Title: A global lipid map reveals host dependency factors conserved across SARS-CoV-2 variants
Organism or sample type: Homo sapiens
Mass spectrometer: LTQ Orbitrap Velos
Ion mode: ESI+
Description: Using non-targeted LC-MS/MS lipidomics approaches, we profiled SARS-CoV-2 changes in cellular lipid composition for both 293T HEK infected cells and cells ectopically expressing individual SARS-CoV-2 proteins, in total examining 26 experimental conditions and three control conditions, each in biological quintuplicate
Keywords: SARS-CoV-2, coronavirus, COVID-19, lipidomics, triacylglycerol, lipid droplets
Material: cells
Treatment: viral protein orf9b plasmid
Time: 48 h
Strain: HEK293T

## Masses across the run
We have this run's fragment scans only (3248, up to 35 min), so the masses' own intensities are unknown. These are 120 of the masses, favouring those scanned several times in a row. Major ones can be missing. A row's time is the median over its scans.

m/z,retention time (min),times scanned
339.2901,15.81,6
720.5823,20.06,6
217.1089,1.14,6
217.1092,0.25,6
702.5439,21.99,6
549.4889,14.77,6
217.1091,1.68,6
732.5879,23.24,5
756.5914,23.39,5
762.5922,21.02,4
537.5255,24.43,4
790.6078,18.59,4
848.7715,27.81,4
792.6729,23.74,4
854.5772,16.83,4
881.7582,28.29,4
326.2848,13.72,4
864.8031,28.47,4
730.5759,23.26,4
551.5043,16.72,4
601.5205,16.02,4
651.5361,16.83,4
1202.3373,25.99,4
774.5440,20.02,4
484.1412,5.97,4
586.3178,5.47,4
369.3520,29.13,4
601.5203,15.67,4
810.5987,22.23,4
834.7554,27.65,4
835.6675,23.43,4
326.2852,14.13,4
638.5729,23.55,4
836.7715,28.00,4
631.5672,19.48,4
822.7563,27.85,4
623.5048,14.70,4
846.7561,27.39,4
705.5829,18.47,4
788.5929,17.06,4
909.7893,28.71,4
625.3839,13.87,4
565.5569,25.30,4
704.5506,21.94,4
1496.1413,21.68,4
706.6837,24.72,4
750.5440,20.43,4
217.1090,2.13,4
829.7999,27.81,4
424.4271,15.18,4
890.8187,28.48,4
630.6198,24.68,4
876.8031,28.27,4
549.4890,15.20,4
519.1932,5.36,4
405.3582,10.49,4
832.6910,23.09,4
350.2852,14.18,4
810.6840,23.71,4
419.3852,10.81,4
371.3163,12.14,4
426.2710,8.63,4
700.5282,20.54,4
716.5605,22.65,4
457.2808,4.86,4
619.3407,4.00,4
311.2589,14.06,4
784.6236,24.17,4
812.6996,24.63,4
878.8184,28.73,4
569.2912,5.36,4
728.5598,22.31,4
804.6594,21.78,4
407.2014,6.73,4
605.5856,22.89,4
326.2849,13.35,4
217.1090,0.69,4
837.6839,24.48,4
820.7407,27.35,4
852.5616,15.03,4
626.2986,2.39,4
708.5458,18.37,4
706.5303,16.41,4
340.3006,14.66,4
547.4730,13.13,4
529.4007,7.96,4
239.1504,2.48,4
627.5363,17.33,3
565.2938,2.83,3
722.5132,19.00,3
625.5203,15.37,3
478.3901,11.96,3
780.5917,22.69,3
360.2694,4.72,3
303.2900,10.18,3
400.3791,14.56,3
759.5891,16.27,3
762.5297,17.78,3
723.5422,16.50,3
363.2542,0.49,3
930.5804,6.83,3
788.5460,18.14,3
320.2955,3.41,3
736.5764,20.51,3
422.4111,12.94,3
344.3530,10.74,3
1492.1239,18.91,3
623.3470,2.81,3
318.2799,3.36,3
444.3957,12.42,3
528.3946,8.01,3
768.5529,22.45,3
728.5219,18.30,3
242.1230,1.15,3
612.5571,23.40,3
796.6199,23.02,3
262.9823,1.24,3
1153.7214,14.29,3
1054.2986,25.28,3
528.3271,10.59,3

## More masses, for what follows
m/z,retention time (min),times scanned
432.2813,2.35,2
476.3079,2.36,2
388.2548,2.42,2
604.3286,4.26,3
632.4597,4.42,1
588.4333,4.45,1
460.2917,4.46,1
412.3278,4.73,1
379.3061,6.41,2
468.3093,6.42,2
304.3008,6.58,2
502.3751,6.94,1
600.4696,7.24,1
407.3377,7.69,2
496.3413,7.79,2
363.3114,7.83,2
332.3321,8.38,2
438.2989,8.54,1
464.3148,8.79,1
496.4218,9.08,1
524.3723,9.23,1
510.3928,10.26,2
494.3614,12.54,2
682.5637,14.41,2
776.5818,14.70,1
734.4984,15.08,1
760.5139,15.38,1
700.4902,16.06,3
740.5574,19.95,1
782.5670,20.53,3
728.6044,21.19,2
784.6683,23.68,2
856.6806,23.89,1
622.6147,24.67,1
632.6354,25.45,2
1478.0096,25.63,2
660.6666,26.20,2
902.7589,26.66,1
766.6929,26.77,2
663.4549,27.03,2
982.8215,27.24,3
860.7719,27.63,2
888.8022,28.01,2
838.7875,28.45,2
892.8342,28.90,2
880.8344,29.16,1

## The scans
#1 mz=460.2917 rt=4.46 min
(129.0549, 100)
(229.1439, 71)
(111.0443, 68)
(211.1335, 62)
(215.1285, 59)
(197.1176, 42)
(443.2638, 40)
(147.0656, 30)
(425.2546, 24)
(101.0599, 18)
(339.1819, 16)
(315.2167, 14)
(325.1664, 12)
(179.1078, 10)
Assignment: [M+NH4]+ of C23H38O8; a weak lead is CC1(C)COC(=O)CCCCC(=O)OCCCCCCOC(=O)CCCCC(=O)OC1 or something close to it. Estimated probability 0.51.
Peaks: 101.0599 = C5H9O2+; 111.0443 = C6H7O2+; 129.0549 = C6H9O3+; 147.0656 = C6H11O4+; 179.1078 = C11H15O2+; 197.1176 = C11H17O3+; 211.1335 = C12H19O3+; 215.1285 = C11H19O4+; 229.1439 = C12H21O4+; 315.2167 = C17H31O5+ (C6H11NO3 lost); 425.2546 = C23H37O7+ (H2O + NH3 lost); 443.2638 = C23H39O8+ (NH3 lost)
Possible structures for C23H38O8 [M+NH4]+ (probability): CC1(C)COC(=O)CCCCC(=O)OCCCCCCOC(=O)CCCCC(=O)OC1, p=28%; CC1(C)CCOC(=O)CCCCC(=O)OCC(C)(C)COC(=O)CCCCC(=O)OC1 (in silico), p=6%; not listed, p=66%

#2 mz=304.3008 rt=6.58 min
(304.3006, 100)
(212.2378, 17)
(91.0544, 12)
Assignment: Benzododecinium, CCCCCCCCCCCC[N+](C)(C)Cc1ccccc1 or a close isomer (C21H38N, [M]+). Estimated probability 0.97. Class: Benzene and substituted derivatives.
Peaks: 91.0544 = C7H7+; 212.2378 = C14H30N+ (C7H8 lost); 304.3006 = precursor

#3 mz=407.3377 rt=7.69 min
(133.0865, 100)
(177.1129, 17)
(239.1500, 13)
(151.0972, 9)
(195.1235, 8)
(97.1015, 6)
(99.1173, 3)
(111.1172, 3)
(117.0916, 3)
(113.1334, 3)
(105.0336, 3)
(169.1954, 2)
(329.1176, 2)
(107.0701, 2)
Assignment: Level 3: C22H46O6 | [M+H]+ | Laureth-5 or isomer | CCCCCCCCCCCCOCCOCCOCCOCCOCCO The spectrum does not place double bonds or branches.
Peaks: 97.1015 = C7H13+; 99.1173 = C7H15+; 111.1172 = C8H15+; 113.1334 = C8H17+; 117.0916 = C6H13O2+; 151.0972 = C6H15O4+; 169.1954 = C12H25+; 195.1235 = C8H19O5+; 239.1500 = C10H23O6+ (C12H24 lost)

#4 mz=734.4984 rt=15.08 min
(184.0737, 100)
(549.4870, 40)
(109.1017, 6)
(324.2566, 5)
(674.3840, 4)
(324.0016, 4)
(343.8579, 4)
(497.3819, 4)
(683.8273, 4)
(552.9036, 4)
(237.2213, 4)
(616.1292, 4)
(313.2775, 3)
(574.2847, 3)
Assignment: phosphatidylserine; PS 32:1; C38H72NO10P; [M+H]+.
Peaks: 109.1017 = C8H13+; 549.4870 = C35H65O4+ (C3H8NO6P lost)

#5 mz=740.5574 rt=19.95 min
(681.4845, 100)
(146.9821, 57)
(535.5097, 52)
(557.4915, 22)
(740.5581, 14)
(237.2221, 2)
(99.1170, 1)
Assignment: A weak lead: PC O-32:1, C40H80NO7P, [M+Na]+. Estimated probability 0.55.
Peaks: 146.9821 = C2H5NaO4P+; 535.5097 = C35H67O3+; 557.4915 = C35H66NaO3+ (C5H14NO4P lost); 681.4845 = C37H71NaO7P+ (C3H9N lost); 740.5581 = precursor

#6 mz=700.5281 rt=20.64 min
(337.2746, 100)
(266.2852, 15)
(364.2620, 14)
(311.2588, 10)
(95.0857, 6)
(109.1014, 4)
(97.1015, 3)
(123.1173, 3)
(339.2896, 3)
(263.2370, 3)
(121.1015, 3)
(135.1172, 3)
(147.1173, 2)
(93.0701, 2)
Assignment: Lipid PE O-34:3 (C39H74NO7P, [M+H]+), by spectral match. Sum composition; the individual chains are not resolved.
Peaks: 93.0701 = C7H9+; 95.0857 = C7H11+; 97.1015 = C7H13+; 109.1014 = C8H13+; 121.1015 = C9H13+; 123.1173 = C9H15+; 135.1172 = C10H15+; 147.1173 = C11H15+; 263.2370 = C18H31O+; 266.2852 = C18H36N+; 337.2746 = C21H37O3+; 364.2620 = C18H39NO4P+

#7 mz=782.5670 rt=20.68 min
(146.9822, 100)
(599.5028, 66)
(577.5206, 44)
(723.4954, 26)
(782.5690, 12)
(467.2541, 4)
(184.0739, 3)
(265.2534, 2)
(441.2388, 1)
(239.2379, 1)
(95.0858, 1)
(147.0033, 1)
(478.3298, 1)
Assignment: Lipid PC 34:1 (C42H82NO8P, [M+Na]+); chains and positions are not fixed. Estimated probability 0.97.
Peaks: 146.9822 = C2H5NaO4P+; 467.2541 = C23H41NaO6P+; 577.5206 = C37H69O4+; 723.4954 = C39H73NaO8P+ (C3H9N lost); 782.5690 = precursor

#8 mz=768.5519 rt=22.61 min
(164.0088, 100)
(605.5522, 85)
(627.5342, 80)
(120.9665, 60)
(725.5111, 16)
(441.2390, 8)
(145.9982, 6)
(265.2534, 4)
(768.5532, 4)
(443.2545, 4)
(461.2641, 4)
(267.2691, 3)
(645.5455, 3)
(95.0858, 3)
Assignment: Lipid PE 36:1 (C41H80NO8P, [M+Na]+); chains and positions are not fixed. Estimated probability 0.97.
Peaks: 145.9982 = C2H6NNaO3P+; 164.0088 = C2H8NNaO4P+; 265.2534 = C18H33O+; 441.2390 = C21H39NaO6P+; 605.5522 = C39H73O4+ (C2H7NNaO4P lost); 627.5342 = C39H72NaO4+ (C2H8NO4P lost); 725.5111 = C39H75NaO8P+ (C2H5N lost); 768.5532 = precursor

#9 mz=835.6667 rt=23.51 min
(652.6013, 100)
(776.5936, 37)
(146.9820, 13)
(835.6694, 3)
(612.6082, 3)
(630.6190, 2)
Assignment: Lipid SM 42:2;O2 (C47H93N2O6P, [M+Na]+); chains and positions are not fixed. Estimated probability 0.95.
Peaks: 146.9820 = C2H5NaO4P+; 652.6013 = C42H79NNaO2+ (C5H14NO4P lost); 776.5936 = C44H84NNaO6P+ (C3H9N lost); 835.6694 = precursor

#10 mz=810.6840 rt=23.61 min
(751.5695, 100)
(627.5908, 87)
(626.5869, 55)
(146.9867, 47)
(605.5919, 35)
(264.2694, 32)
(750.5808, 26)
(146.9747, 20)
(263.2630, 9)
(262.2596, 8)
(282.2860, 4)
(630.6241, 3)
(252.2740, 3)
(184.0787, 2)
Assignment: [M+H]+ of HexCer 18:1;O2/24:1, C48H91NO8 (rule-based lipid annotation).
Peaks: 264.2694 = C18H34N+

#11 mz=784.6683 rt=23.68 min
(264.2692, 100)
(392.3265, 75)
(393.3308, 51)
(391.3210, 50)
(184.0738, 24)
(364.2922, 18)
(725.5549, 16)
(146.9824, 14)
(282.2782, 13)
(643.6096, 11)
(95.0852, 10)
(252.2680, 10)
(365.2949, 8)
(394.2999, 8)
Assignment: [M+H]+ of HexCer 18:1;O2/22:0, C46H89NO8 (rule-based lipid annotation).
Peaks: 95.0852 = C7H11+; 264.2692 = C18H34N+; 391.3210 = C25H43O3+

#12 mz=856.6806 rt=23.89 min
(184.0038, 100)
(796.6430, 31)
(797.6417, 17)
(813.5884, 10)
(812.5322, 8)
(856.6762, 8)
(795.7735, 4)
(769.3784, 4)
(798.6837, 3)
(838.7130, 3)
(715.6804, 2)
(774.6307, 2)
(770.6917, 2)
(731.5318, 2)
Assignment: A weak lead: PE 44:2, C49H94NO8P, [M+H]+. Estimated probability 0.51.
Peaks: 797.6417 = C47H90O7P+ (C2H5NO lost); 856.6762 = precursor

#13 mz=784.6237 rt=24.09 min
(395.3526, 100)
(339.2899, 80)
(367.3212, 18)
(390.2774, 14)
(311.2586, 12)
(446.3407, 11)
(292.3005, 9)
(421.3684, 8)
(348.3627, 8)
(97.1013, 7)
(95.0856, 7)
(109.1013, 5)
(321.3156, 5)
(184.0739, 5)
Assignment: Lipid PE O-40:3 (C45H86NO7P, [M+H]+); chains and positions are not fixed. Estimated probability 0.99.
Peaks: 95.0856 = C7H11+; 97.1013 = C7H13+; 109.1013 = C8H13+; 184.0739 = C5H15NO4P+; 292.3005 = C20H38N+; 311.2586 = C19H35O3+; 321.3156 = C22H41O+; 339.2899 = C21H39O3+; 348.3627 = C24H46N+; 367.3212 = C23H43O3+; 390.2774 = C20H41NO4P+; 395.3526 = C25H47O3+; 421.3684 = C27H49O3+; 446.3407 = C24H49NO4P+

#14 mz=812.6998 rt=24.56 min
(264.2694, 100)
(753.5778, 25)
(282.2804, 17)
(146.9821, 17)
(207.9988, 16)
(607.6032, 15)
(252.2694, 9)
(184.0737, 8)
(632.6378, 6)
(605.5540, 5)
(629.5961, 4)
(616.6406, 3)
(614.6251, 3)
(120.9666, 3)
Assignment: Lipid: HexCer 18:1;O2/24:0 (C48H93NO8, [M+H]+).
Peaks: 252.2694 = C17H34N+; 264.2694 = C18H34N+; 282.2804 = C18H36NO+; 607.6032 = C40H79O3+

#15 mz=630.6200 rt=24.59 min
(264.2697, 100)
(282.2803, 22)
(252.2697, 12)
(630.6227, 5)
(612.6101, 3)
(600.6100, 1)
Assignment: Cer 18:1;O2/24:1, C42H81NO3, [M+H-H2O]+; ceramide by its class-specific fragments.
Peaks: 252.2697 = C17H34N+; 264.2697 = C18H34N+; 282.2803 = C18H36NO+; 630.6227 = precursor

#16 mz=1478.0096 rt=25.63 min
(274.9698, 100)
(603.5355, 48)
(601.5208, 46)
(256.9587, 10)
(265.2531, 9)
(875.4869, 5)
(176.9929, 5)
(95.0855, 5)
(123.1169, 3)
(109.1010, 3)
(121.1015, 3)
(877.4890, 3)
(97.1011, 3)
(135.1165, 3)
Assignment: A weak lead: CL 72:5, C81H148O17P2, [M+Na]+. Estimated probability 0.58.
Peaks: 95.0855 = C7H11+; 176.9929 = C3H7NaO5P+; 256.9587 = C3H8NaO8P2+; 265.2531 = C18H33O+; 274.9698 = C3H10NaO9P2+

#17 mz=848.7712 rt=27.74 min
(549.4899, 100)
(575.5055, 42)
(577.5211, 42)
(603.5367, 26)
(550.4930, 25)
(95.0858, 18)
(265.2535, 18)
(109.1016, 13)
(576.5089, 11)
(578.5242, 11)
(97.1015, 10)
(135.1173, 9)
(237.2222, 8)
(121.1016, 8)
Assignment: [M+NH4]+ of TG 50:2, C53H98O6 (rule-based lipid annotation).
Peaks: 95.0858 = C7H11+; 97.1015 = C7H13+; 109.1016 = C8H13+; 121.1016 = C9H13+; 135.1173 = C10H15+; 237.2222 = C16H29O+; 265.2535 = C18H33O+; 549.4899 = C35H65O4+; 575.5055 = C37H67O4+; 577.5211 = C37H69O4+; 603.5367 = C39H71O4+

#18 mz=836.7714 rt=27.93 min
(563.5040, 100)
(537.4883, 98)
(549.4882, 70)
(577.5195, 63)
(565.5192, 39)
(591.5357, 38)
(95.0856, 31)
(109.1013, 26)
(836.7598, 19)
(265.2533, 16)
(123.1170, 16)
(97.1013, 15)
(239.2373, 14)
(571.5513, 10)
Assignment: Level 3: TG 49:1 | C52H98O6 | [M+NH4]+. Only the total of carbons and double bonds is known.
Peaks: 95.0856 = C7H11+; 97.1013 = C7H13+; 109.1013 = C8H13+; 123.1170 = C9H15+; 239.2373 = C16H31O+; 265.2533 = C18H33O+; 537.4883 = C34H65O4+; 549.4882 = C35H65O4+; 563.5040 = C36H67O4+; 565.5192 = C36H69O4+; 577.5195 = C37H69O4+; 591.5357 = C38H71O4+

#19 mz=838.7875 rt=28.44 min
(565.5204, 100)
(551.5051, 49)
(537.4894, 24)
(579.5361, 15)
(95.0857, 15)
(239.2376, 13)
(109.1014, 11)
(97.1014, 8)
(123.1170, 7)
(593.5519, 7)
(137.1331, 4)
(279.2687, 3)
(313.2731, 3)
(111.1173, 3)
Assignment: [M+NH4]+ of TG 49:0, C52H100O6 (rule-based lipid annotation).
Peaks: 95.0857 = C7H11+; 97.1014 = C7H13+; 109.1014 = C8H13+; 123.1170 = C9H15+; 239.2376 = C16H31O+; 537.4894 = C34H65O4+; 551.5051 = C35H67O4+; 565.5204 = C36H69O4+; 579.5361 = C37H71O4+; 593.5519 = C38H73O4+

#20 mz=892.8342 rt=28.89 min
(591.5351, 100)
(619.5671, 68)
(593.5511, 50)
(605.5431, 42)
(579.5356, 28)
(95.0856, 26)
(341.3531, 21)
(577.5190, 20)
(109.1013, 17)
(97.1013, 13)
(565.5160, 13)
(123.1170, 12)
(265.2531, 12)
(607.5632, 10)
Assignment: [M+NH4]+ of TG 53:1, C56H106O6 (rule-based lipid annotation).
Peaks: 95.0856 = C7H11+; 97.1013 = C7H13+; 109.1013 = C8H13+; 123.1170 = C9H15+; 265.2531 = C18H33O+; 577.5190 = C37H69O4+; 579.5356 = C37H71O4+; 591.5351 = C38H71O4+; 593.5511 = C38H73O4+; 619.5671 = C40H75O4+

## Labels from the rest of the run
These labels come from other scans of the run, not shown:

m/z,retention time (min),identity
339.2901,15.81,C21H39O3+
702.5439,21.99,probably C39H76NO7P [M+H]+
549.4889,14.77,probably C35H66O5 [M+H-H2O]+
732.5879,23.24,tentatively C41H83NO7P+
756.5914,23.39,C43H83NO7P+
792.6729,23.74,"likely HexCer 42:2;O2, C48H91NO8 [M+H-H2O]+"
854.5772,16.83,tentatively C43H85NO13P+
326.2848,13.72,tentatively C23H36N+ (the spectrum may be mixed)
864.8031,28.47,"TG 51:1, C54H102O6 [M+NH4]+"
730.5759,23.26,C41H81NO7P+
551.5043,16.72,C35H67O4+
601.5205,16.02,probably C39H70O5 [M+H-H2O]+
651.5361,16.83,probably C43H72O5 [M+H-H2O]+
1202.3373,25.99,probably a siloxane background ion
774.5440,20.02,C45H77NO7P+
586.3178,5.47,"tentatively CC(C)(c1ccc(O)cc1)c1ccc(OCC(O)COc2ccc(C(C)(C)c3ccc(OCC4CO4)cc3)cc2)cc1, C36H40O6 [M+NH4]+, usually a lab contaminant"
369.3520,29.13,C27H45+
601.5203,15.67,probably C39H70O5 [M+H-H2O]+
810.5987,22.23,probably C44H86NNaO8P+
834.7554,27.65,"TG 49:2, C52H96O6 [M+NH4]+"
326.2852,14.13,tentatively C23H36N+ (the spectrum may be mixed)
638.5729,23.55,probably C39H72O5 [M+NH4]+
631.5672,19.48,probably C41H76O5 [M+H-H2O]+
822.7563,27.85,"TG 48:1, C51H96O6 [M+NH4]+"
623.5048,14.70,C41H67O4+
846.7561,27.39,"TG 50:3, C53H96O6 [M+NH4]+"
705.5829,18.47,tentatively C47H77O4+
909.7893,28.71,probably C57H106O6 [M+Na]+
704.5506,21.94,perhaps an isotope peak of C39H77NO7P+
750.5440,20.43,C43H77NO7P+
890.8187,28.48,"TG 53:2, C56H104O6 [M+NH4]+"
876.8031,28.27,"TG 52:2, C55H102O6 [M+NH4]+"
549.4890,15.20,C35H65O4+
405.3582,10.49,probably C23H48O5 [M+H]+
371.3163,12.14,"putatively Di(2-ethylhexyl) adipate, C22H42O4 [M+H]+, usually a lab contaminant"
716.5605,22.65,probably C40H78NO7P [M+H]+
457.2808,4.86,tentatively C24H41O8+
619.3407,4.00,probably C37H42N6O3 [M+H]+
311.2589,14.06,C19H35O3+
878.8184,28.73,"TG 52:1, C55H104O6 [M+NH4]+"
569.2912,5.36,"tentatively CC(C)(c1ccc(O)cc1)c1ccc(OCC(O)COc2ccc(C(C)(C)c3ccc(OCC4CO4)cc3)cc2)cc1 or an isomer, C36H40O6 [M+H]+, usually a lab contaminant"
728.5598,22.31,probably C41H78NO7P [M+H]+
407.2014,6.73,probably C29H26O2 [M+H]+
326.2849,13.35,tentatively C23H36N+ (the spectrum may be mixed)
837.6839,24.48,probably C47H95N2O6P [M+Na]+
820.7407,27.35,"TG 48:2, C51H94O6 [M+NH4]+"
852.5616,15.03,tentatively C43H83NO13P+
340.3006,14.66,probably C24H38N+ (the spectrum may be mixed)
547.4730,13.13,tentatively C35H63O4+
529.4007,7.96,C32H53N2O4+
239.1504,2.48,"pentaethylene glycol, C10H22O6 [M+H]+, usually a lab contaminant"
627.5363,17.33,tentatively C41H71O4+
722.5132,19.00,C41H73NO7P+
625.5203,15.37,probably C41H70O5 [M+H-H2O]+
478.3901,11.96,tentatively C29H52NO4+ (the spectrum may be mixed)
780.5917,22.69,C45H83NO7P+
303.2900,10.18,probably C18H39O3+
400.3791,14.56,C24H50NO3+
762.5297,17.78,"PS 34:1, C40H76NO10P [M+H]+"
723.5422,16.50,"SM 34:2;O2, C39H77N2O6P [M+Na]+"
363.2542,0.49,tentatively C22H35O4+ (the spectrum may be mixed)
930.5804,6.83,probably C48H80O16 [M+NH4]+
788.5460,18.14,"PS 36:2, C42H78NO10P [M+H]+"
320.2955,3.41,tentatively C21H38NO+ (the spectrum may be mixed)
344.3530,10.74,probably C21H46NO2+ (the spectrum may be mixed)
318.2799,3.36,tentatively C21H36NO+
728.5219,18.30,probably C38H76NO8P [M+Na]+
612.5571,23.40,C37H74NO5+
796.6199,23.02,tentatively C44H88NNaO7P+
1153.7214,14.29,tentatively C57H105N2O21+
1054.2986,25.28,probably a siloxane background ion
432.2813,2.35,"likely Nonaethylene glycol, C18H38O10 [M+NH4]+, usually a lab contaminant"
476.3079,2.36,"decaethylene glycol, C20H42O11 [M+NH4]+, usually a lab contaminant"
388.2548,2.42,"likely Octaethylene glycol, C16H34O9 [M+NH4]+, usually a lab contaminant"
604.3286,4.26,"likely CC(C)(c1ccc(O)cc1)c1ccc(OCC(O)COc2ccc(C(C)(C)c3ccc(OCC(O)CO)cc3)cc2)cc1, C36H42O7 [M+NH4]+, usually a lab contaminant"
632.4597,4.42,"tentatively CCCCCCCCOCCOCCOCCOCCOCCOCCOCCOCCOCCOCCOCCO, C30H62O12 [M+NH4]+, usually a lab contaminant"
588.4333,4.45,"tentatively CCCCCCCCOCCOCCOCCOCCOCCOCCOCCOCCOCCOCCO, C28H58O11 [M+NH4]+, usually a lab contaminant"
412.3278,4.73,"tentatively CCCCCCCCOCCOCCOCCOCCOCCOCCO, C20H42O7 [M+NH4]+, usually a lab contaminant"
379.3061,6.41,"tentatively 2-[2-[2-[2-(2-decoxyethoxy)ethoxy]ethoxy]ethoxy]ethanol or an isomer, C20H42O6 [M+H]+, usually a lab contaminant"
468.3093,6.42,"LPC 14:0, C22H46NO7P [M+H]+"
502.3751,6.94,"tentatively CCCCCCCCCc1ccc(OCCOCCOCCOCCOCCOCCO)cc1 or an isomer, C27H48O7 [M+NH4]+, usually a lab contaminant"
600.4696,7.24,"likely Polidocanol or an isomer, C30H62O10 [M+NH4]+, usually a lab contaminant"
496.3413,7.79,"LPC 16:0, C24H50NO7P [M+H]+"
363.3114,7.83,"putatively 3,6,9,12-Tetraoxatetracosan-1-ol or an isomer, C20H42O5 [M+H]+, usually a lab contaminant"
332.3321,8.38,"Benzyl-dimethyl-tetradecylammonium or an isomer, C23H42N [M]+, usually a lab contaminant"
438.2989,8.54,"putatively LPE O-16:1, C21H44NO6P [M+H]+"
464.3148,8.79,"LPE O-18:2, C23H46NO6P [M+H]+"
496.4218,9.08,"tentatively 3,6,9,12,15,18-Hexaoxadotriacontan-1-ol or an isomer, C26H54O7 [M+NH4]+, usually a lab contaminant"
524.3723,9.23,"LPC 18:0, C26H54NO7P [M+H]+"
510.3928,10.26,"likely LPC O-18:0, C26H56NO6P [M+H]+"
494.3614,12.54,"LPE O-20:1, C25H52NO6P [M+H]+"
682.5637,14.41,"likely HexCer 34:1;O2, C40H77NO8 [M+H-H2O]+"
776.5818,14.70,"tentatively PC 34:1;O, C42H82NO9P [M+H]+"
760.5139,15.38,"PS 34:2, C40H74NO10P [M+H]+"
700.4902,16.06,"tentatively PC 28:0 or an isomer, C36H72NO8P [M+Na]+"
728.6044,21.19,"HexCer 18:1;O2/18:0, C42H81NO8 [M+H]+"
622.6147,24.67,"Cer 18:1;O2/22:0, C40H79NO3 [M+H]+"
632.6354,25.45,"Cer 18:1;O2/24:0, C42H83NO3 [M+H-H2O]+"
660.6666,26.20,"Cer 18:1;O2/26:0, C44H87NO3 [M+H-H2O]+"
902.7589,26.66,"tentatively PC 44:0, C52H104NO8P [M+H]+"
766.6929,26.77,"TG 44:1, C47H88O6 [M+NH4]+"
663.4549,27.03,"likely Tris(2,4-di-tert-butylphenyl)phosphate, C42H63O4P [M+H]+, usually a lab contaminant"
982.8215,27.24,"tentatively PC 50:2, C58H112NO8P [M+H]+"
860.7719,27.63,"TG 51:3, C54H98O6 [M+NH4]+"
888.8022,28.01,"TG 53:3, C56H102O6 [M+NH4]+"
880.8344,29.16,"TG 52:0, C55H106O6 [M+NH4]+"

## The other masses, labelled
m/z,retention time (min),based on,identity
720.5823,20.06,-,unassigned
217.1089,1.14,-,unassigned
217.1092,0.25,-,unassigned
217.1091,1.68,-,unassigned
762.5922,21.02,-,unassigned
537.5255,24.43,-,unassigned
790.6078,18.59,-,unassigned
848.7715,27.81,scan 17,"TG 50:2, C53H98O6 [M+NH4]+"
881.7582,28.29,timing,probably [M+Na]+ of the molecule that gives 876.8031 (TG 52:2)
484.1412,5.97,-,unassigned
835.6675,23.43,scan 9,"SM 42:2;O2, C47H93N2O6P [M+Na]+"
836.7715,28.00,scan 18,"TG 49:1, C52H98O6 [M+NH4]+"
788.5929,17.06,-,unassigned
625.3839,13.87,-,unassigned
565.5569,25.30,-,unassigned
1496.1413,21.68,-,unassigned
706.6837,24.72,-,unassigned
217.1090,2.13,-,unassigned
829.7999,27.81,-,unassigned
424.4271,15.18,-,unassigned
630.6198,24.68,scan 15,"Cer 18:1;O2/24:1, C42H81NO3 [M+H-H2O]+"
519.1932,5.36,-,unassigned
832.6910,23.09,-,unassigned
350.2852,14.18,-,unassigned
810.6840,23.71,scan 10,"HexCer 18:1;O2/24:1, C48H91NO8 [M+H]+"
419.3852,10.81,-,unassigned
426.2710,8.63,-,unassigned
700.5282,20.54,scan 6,"putatively PE O-34:3, C39H74NO7P [M+H]+"
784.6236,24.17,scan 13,"PE O-40:3, C45H86NO7P [M+H]+"
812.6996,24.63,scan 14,"HexCer 18:1;O2/24:0, C48H93NO8 [M+H]+"
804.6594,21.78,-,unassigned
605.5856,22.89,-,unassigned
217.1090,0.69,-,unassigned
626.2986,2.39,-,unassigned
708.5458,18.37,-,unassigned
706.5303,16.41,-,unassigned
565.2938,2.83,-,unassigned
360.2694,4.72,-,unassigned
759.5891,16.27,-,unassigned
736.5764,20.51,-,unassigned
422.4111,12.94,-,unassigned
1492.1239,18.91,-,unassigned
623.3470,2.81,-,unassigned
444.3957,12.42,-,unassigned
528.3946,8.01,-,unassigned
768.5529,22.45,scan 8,"PE 36:1, C41H80NO8P [M+Na]+"
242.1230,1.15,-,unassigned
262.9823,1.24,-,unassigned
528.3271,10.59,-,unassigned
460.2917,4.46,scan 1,"tentatively CC1(C)COC(=O)CCCCC(=O)OCCCCCCOC(=O)CCCCC(=O)OC1 or an isomer, C23H38O8 [M+NH4]+, usually a lab contaminant"
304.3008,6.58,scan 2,"Benzododecinium or an isomer, C21H38N [M]+, usually a lab contaminant"
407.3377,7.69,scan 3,"tentatively Laureth-5 or an isomer, C22H46O6 [M+H]+, usually a lab contaminant"
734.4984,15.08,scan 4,"PS 32:1, C38H72NO10P [M+H]+"
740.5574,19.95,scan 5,"tentatively PC O-32:1, C40H80NO7P [M+Na]+"
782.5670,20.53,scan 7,"PC 34:1, C42H82NO8P [M+Na]+"
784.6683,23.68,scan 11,"HexCer 18:1;O2/22:0, C46H89NO8 [M+H]+"
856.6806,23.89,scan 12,"tentatively PE 44:2, C49H94NO8P [M+H]+"
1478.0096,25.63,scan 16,"tentatively CL 72:5, C81H148O17P2 [M+Na]+"
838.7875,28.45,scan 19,"TG 49:0, C52H100O6 [M+NH4]+"
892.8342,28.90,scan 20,"TG 53:1, C56H106O6 [M+NH4]+"

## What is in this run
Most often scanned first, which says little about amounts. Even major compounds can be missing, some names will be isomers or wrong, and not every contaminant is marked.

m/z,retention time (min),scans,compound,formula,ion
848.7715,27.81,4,TG 50:2,C53H98O6,[M+NH4]+
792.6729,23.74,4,likely HexCer 42:2;O2,C48H91NO8,[M+H-H2O]+
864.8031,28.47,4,TG 51:1,C54H102O6,[M+NH4]+
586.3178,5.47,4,"tentatively CC(C)(c1ccc(O)cc1)c1ccc(OCC(O)COc2ccc(C(C)(C)c3ccc(OCC4CO4)cc3)cc2)cc1, usually a lab contaminant",C36H40O6,[M+NH4]+
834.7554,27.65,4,TG 49:2,C52H96O6,[M+NH4]+
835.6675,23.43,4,SM 42:2;O2,C47H93N2O6P,[M+Na]+
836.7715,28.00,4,TG 49:1,C52H98O6,[M+NH4]+
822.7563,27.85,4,TG 48:1,C51H96O6,[M+NH4]+
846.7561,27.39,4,TG 50:3,C53H96O6,[M+NH4]+
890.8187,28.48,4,TG 53:2,C56H104O6,[M+NH4]+
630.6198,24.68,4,Cer 18:1;O2/24:1,C42H81NO3,[M+H-H2O]+
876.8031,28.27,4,TG 52:2,C55H102O6,[M+NH4]+
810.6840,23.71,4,HexCer 18:1;O2/24:1,C48H91NO8,[M+H]+
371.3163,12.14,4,"putatively Di(2-ethylhexyl) adipate, usually a lab contaminant",C22H42O4,[M+H]+
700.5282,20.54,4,putatively PE O-34:3,C39H74NO7P,[M+H]+
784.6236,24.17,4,PE O-40:3,C45H86NO7P,[M+H]+
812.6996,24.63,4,HexCer 18:1;O2/24:0,C48H93NO8,[M+H]+
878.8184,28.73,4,TG 52:1,C55H104O6,[M+NH4]+
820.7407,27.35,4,TG 48:2,C51H94O6,[M+NH4]+
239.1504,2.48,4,"pentaethylene glycol, usually a lab contaminant",C10H22O6,[M+H]+
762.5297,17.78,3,PS 34:1,C40H76NO10P,[M+H]+
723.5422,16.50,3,SM 34:2;O2,C39H77N2O6P,[M+Na]+
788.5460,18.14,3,PS 36:2,C42H78NO10P,[M+H]+
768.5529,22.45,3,PE 36:1,C41H80NO8P,[M+Na]+
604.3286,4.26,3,"likely CC(C)(c1ccc(O)cc1)c1ccc(OCC(O)COc2ccc(C(C)(C)c3ccc(OCC(O)CO)cc3)cc2)cc1, usually a lab contaminant",C36H42O7,[M+NH4]+
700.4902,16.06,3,tentatively PC 28:0 or an isomer,C36H72NO8P,[M+Na]+
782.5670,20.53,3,PC 34:1,C42H82NO8P,[M+Na]+
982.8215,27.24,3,tentatively PC 50:2,C58H112NO8P,[M+H]+
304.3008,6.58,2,"Benzododecinium or an isomer, usually a lab contaminant",C21H38N,[M]+
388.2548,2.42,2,"likely Octaethylene glycol, usually a lab contaminant",C16H34O9,[M+NH4]+
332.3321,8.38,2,"Benzyl-dimethyl-tetradecylammonium or an isomer, usually a lab contaminant",C23H42N,[M]+
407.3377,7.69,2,"tentatively Laureth-5 or an isomer, usually a lab contaminant",C22H46O6,[M+H]+
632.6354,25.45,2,Cer 18:1;O2/24:0,C42H83NO3,[M+H-H2O]+
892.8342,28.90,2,TG 53:1,C56H106O6,[M+NH4]+
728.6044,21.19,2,HexCer 18:1;O2/18:0,C42H81NO8,[M+H]+
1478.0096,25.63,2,tentatively CL 72:5,C81H148O17P2,[M+Na]+
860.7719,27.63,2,TG 51:3,C54H98O6,[M+NH4]+
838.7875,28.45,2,TG 49:0,C52H100O6,[M+NH4]+
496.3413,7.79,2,LPC 16:0,C24H50NO7P,[M+H]+
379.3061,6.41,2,"tentatively 2-[2-[2-[2-(2-decoxyethoxy)ethoxy]ethoxy]ethoxy]ethanol or an isomer, usually a lab contaminant",C20H42O6,[M+H]+
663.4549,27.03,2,"likely Tris(2,4-di-tert-butylphenyl)phosphate, usually a lab contaminant",C42H63O4P,[M+H]+
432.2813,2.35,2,"likely Nonaethylene glycol, usually a lab contaminant",C18H38O10,[M+NH4]+
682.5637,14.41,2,likely HexCer 34:1;O2,C40H77NO8,[M+H-H2O]+
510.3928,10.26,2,likely LPC O-18:0,C26H56NO6P,[M+H]+
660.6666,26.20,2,Cer 18:1;O2/26:0,C44H87NO3,[M+H-H2O]+
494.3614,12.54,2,LPE O-20:1,C25H52NO6P,[M+H]+
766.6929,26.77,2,TG 44:1,C47H88O6,[M+NH4]+
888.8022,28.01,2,TG 53:3,C56H102O6,[M+NH4]+
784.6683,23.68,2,HexCer 18:1;O2/22:0,C46H89NO8,[M+H]+
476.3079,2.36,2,"decaethylene glycol, usually a lab contaminant",C20H42O11,[M+NH4]+
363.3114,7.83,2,"putatively 3,6,9,12-Tetraoxatetracosan-1-ol or an isomer, usually a lab contaminant",C20H42O5,[M+H]+
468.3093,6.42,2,LPC 14:0,C22H46NO7P,[M+H]+
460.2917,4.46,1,"tentatively CC1(C)COC(=O)CCCCC(=O)OCCCCCCOC(=O)CCCCC(=O)OC1 or an isomer, usually a lab contaminant",C23H38O8,[M+NH4]+
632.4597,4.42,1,"tentatively CCCCCCCCOCCOCCOCCOCCOCCOCCOCCOCCOCCOCCOCCO, usually a lab contaminant",C30H62O12,[M+NH4]+
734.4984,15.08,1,PS 32:1,C38H72NO10P,[M+H]+
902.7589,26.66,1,tentatively PC 44:0,C52H104NO8P,[M+H]+
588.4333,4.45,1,"tentatively CCCCCCCCOCCOCCOCCOCCOCCOCCOCCOCCOCCOCCO, usually a lab contaminant",C28H58O11,[M+NH4]+
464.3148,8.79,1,LPE O-18:2,C23H46NO6P,[M+H]+
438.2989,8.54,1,putatively LPE O-16:1,C21H44NO6P,[M+H]+
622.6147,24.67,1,Cer 18:1;O2/22:0,C40H79NO3,[M+H]+
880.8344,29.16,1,TG 52:0,C55H106O6,[M+NH4]+
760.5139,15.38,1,PS 34:2,C40H74NO10P,[M+H]+
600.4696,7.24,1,"likely Polidocanol or an isomer, usually a lab contaminant",C30H62O10,[M+NH4]+
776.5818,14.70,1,tentatively PC 34:1;O,C42H82NO9P,[M+H]+
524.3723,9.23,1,LPC 18:0,C26H54NO7P,[M+H]+
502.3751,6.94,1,"tentatively CCCCCCCCCc1ccc(OCCOCCOCCOCCOCCOCCO)cc1 or an isomer, usually a lab contaminant",C27H48O7,[M+NH4]+
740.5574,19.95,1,tentatively PC O-32:1,C40H80NO7P,[M+Na]+
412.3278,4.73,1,"tentatively CCCCCCCCOCCOCCOCCOCCOCCOCCO, usually a lab contaminant",C20H42O7,[M+NH4]+
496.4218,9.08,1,"tentatively 3,6,9,12,15,18-Hexaoxadotriacontan-1-ol or an isomer, usually a lab contaminant",C26H54O7,[M+NH4]+
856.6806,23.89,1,tentatively PE 44:2,C49H94NO8P,[M+H]+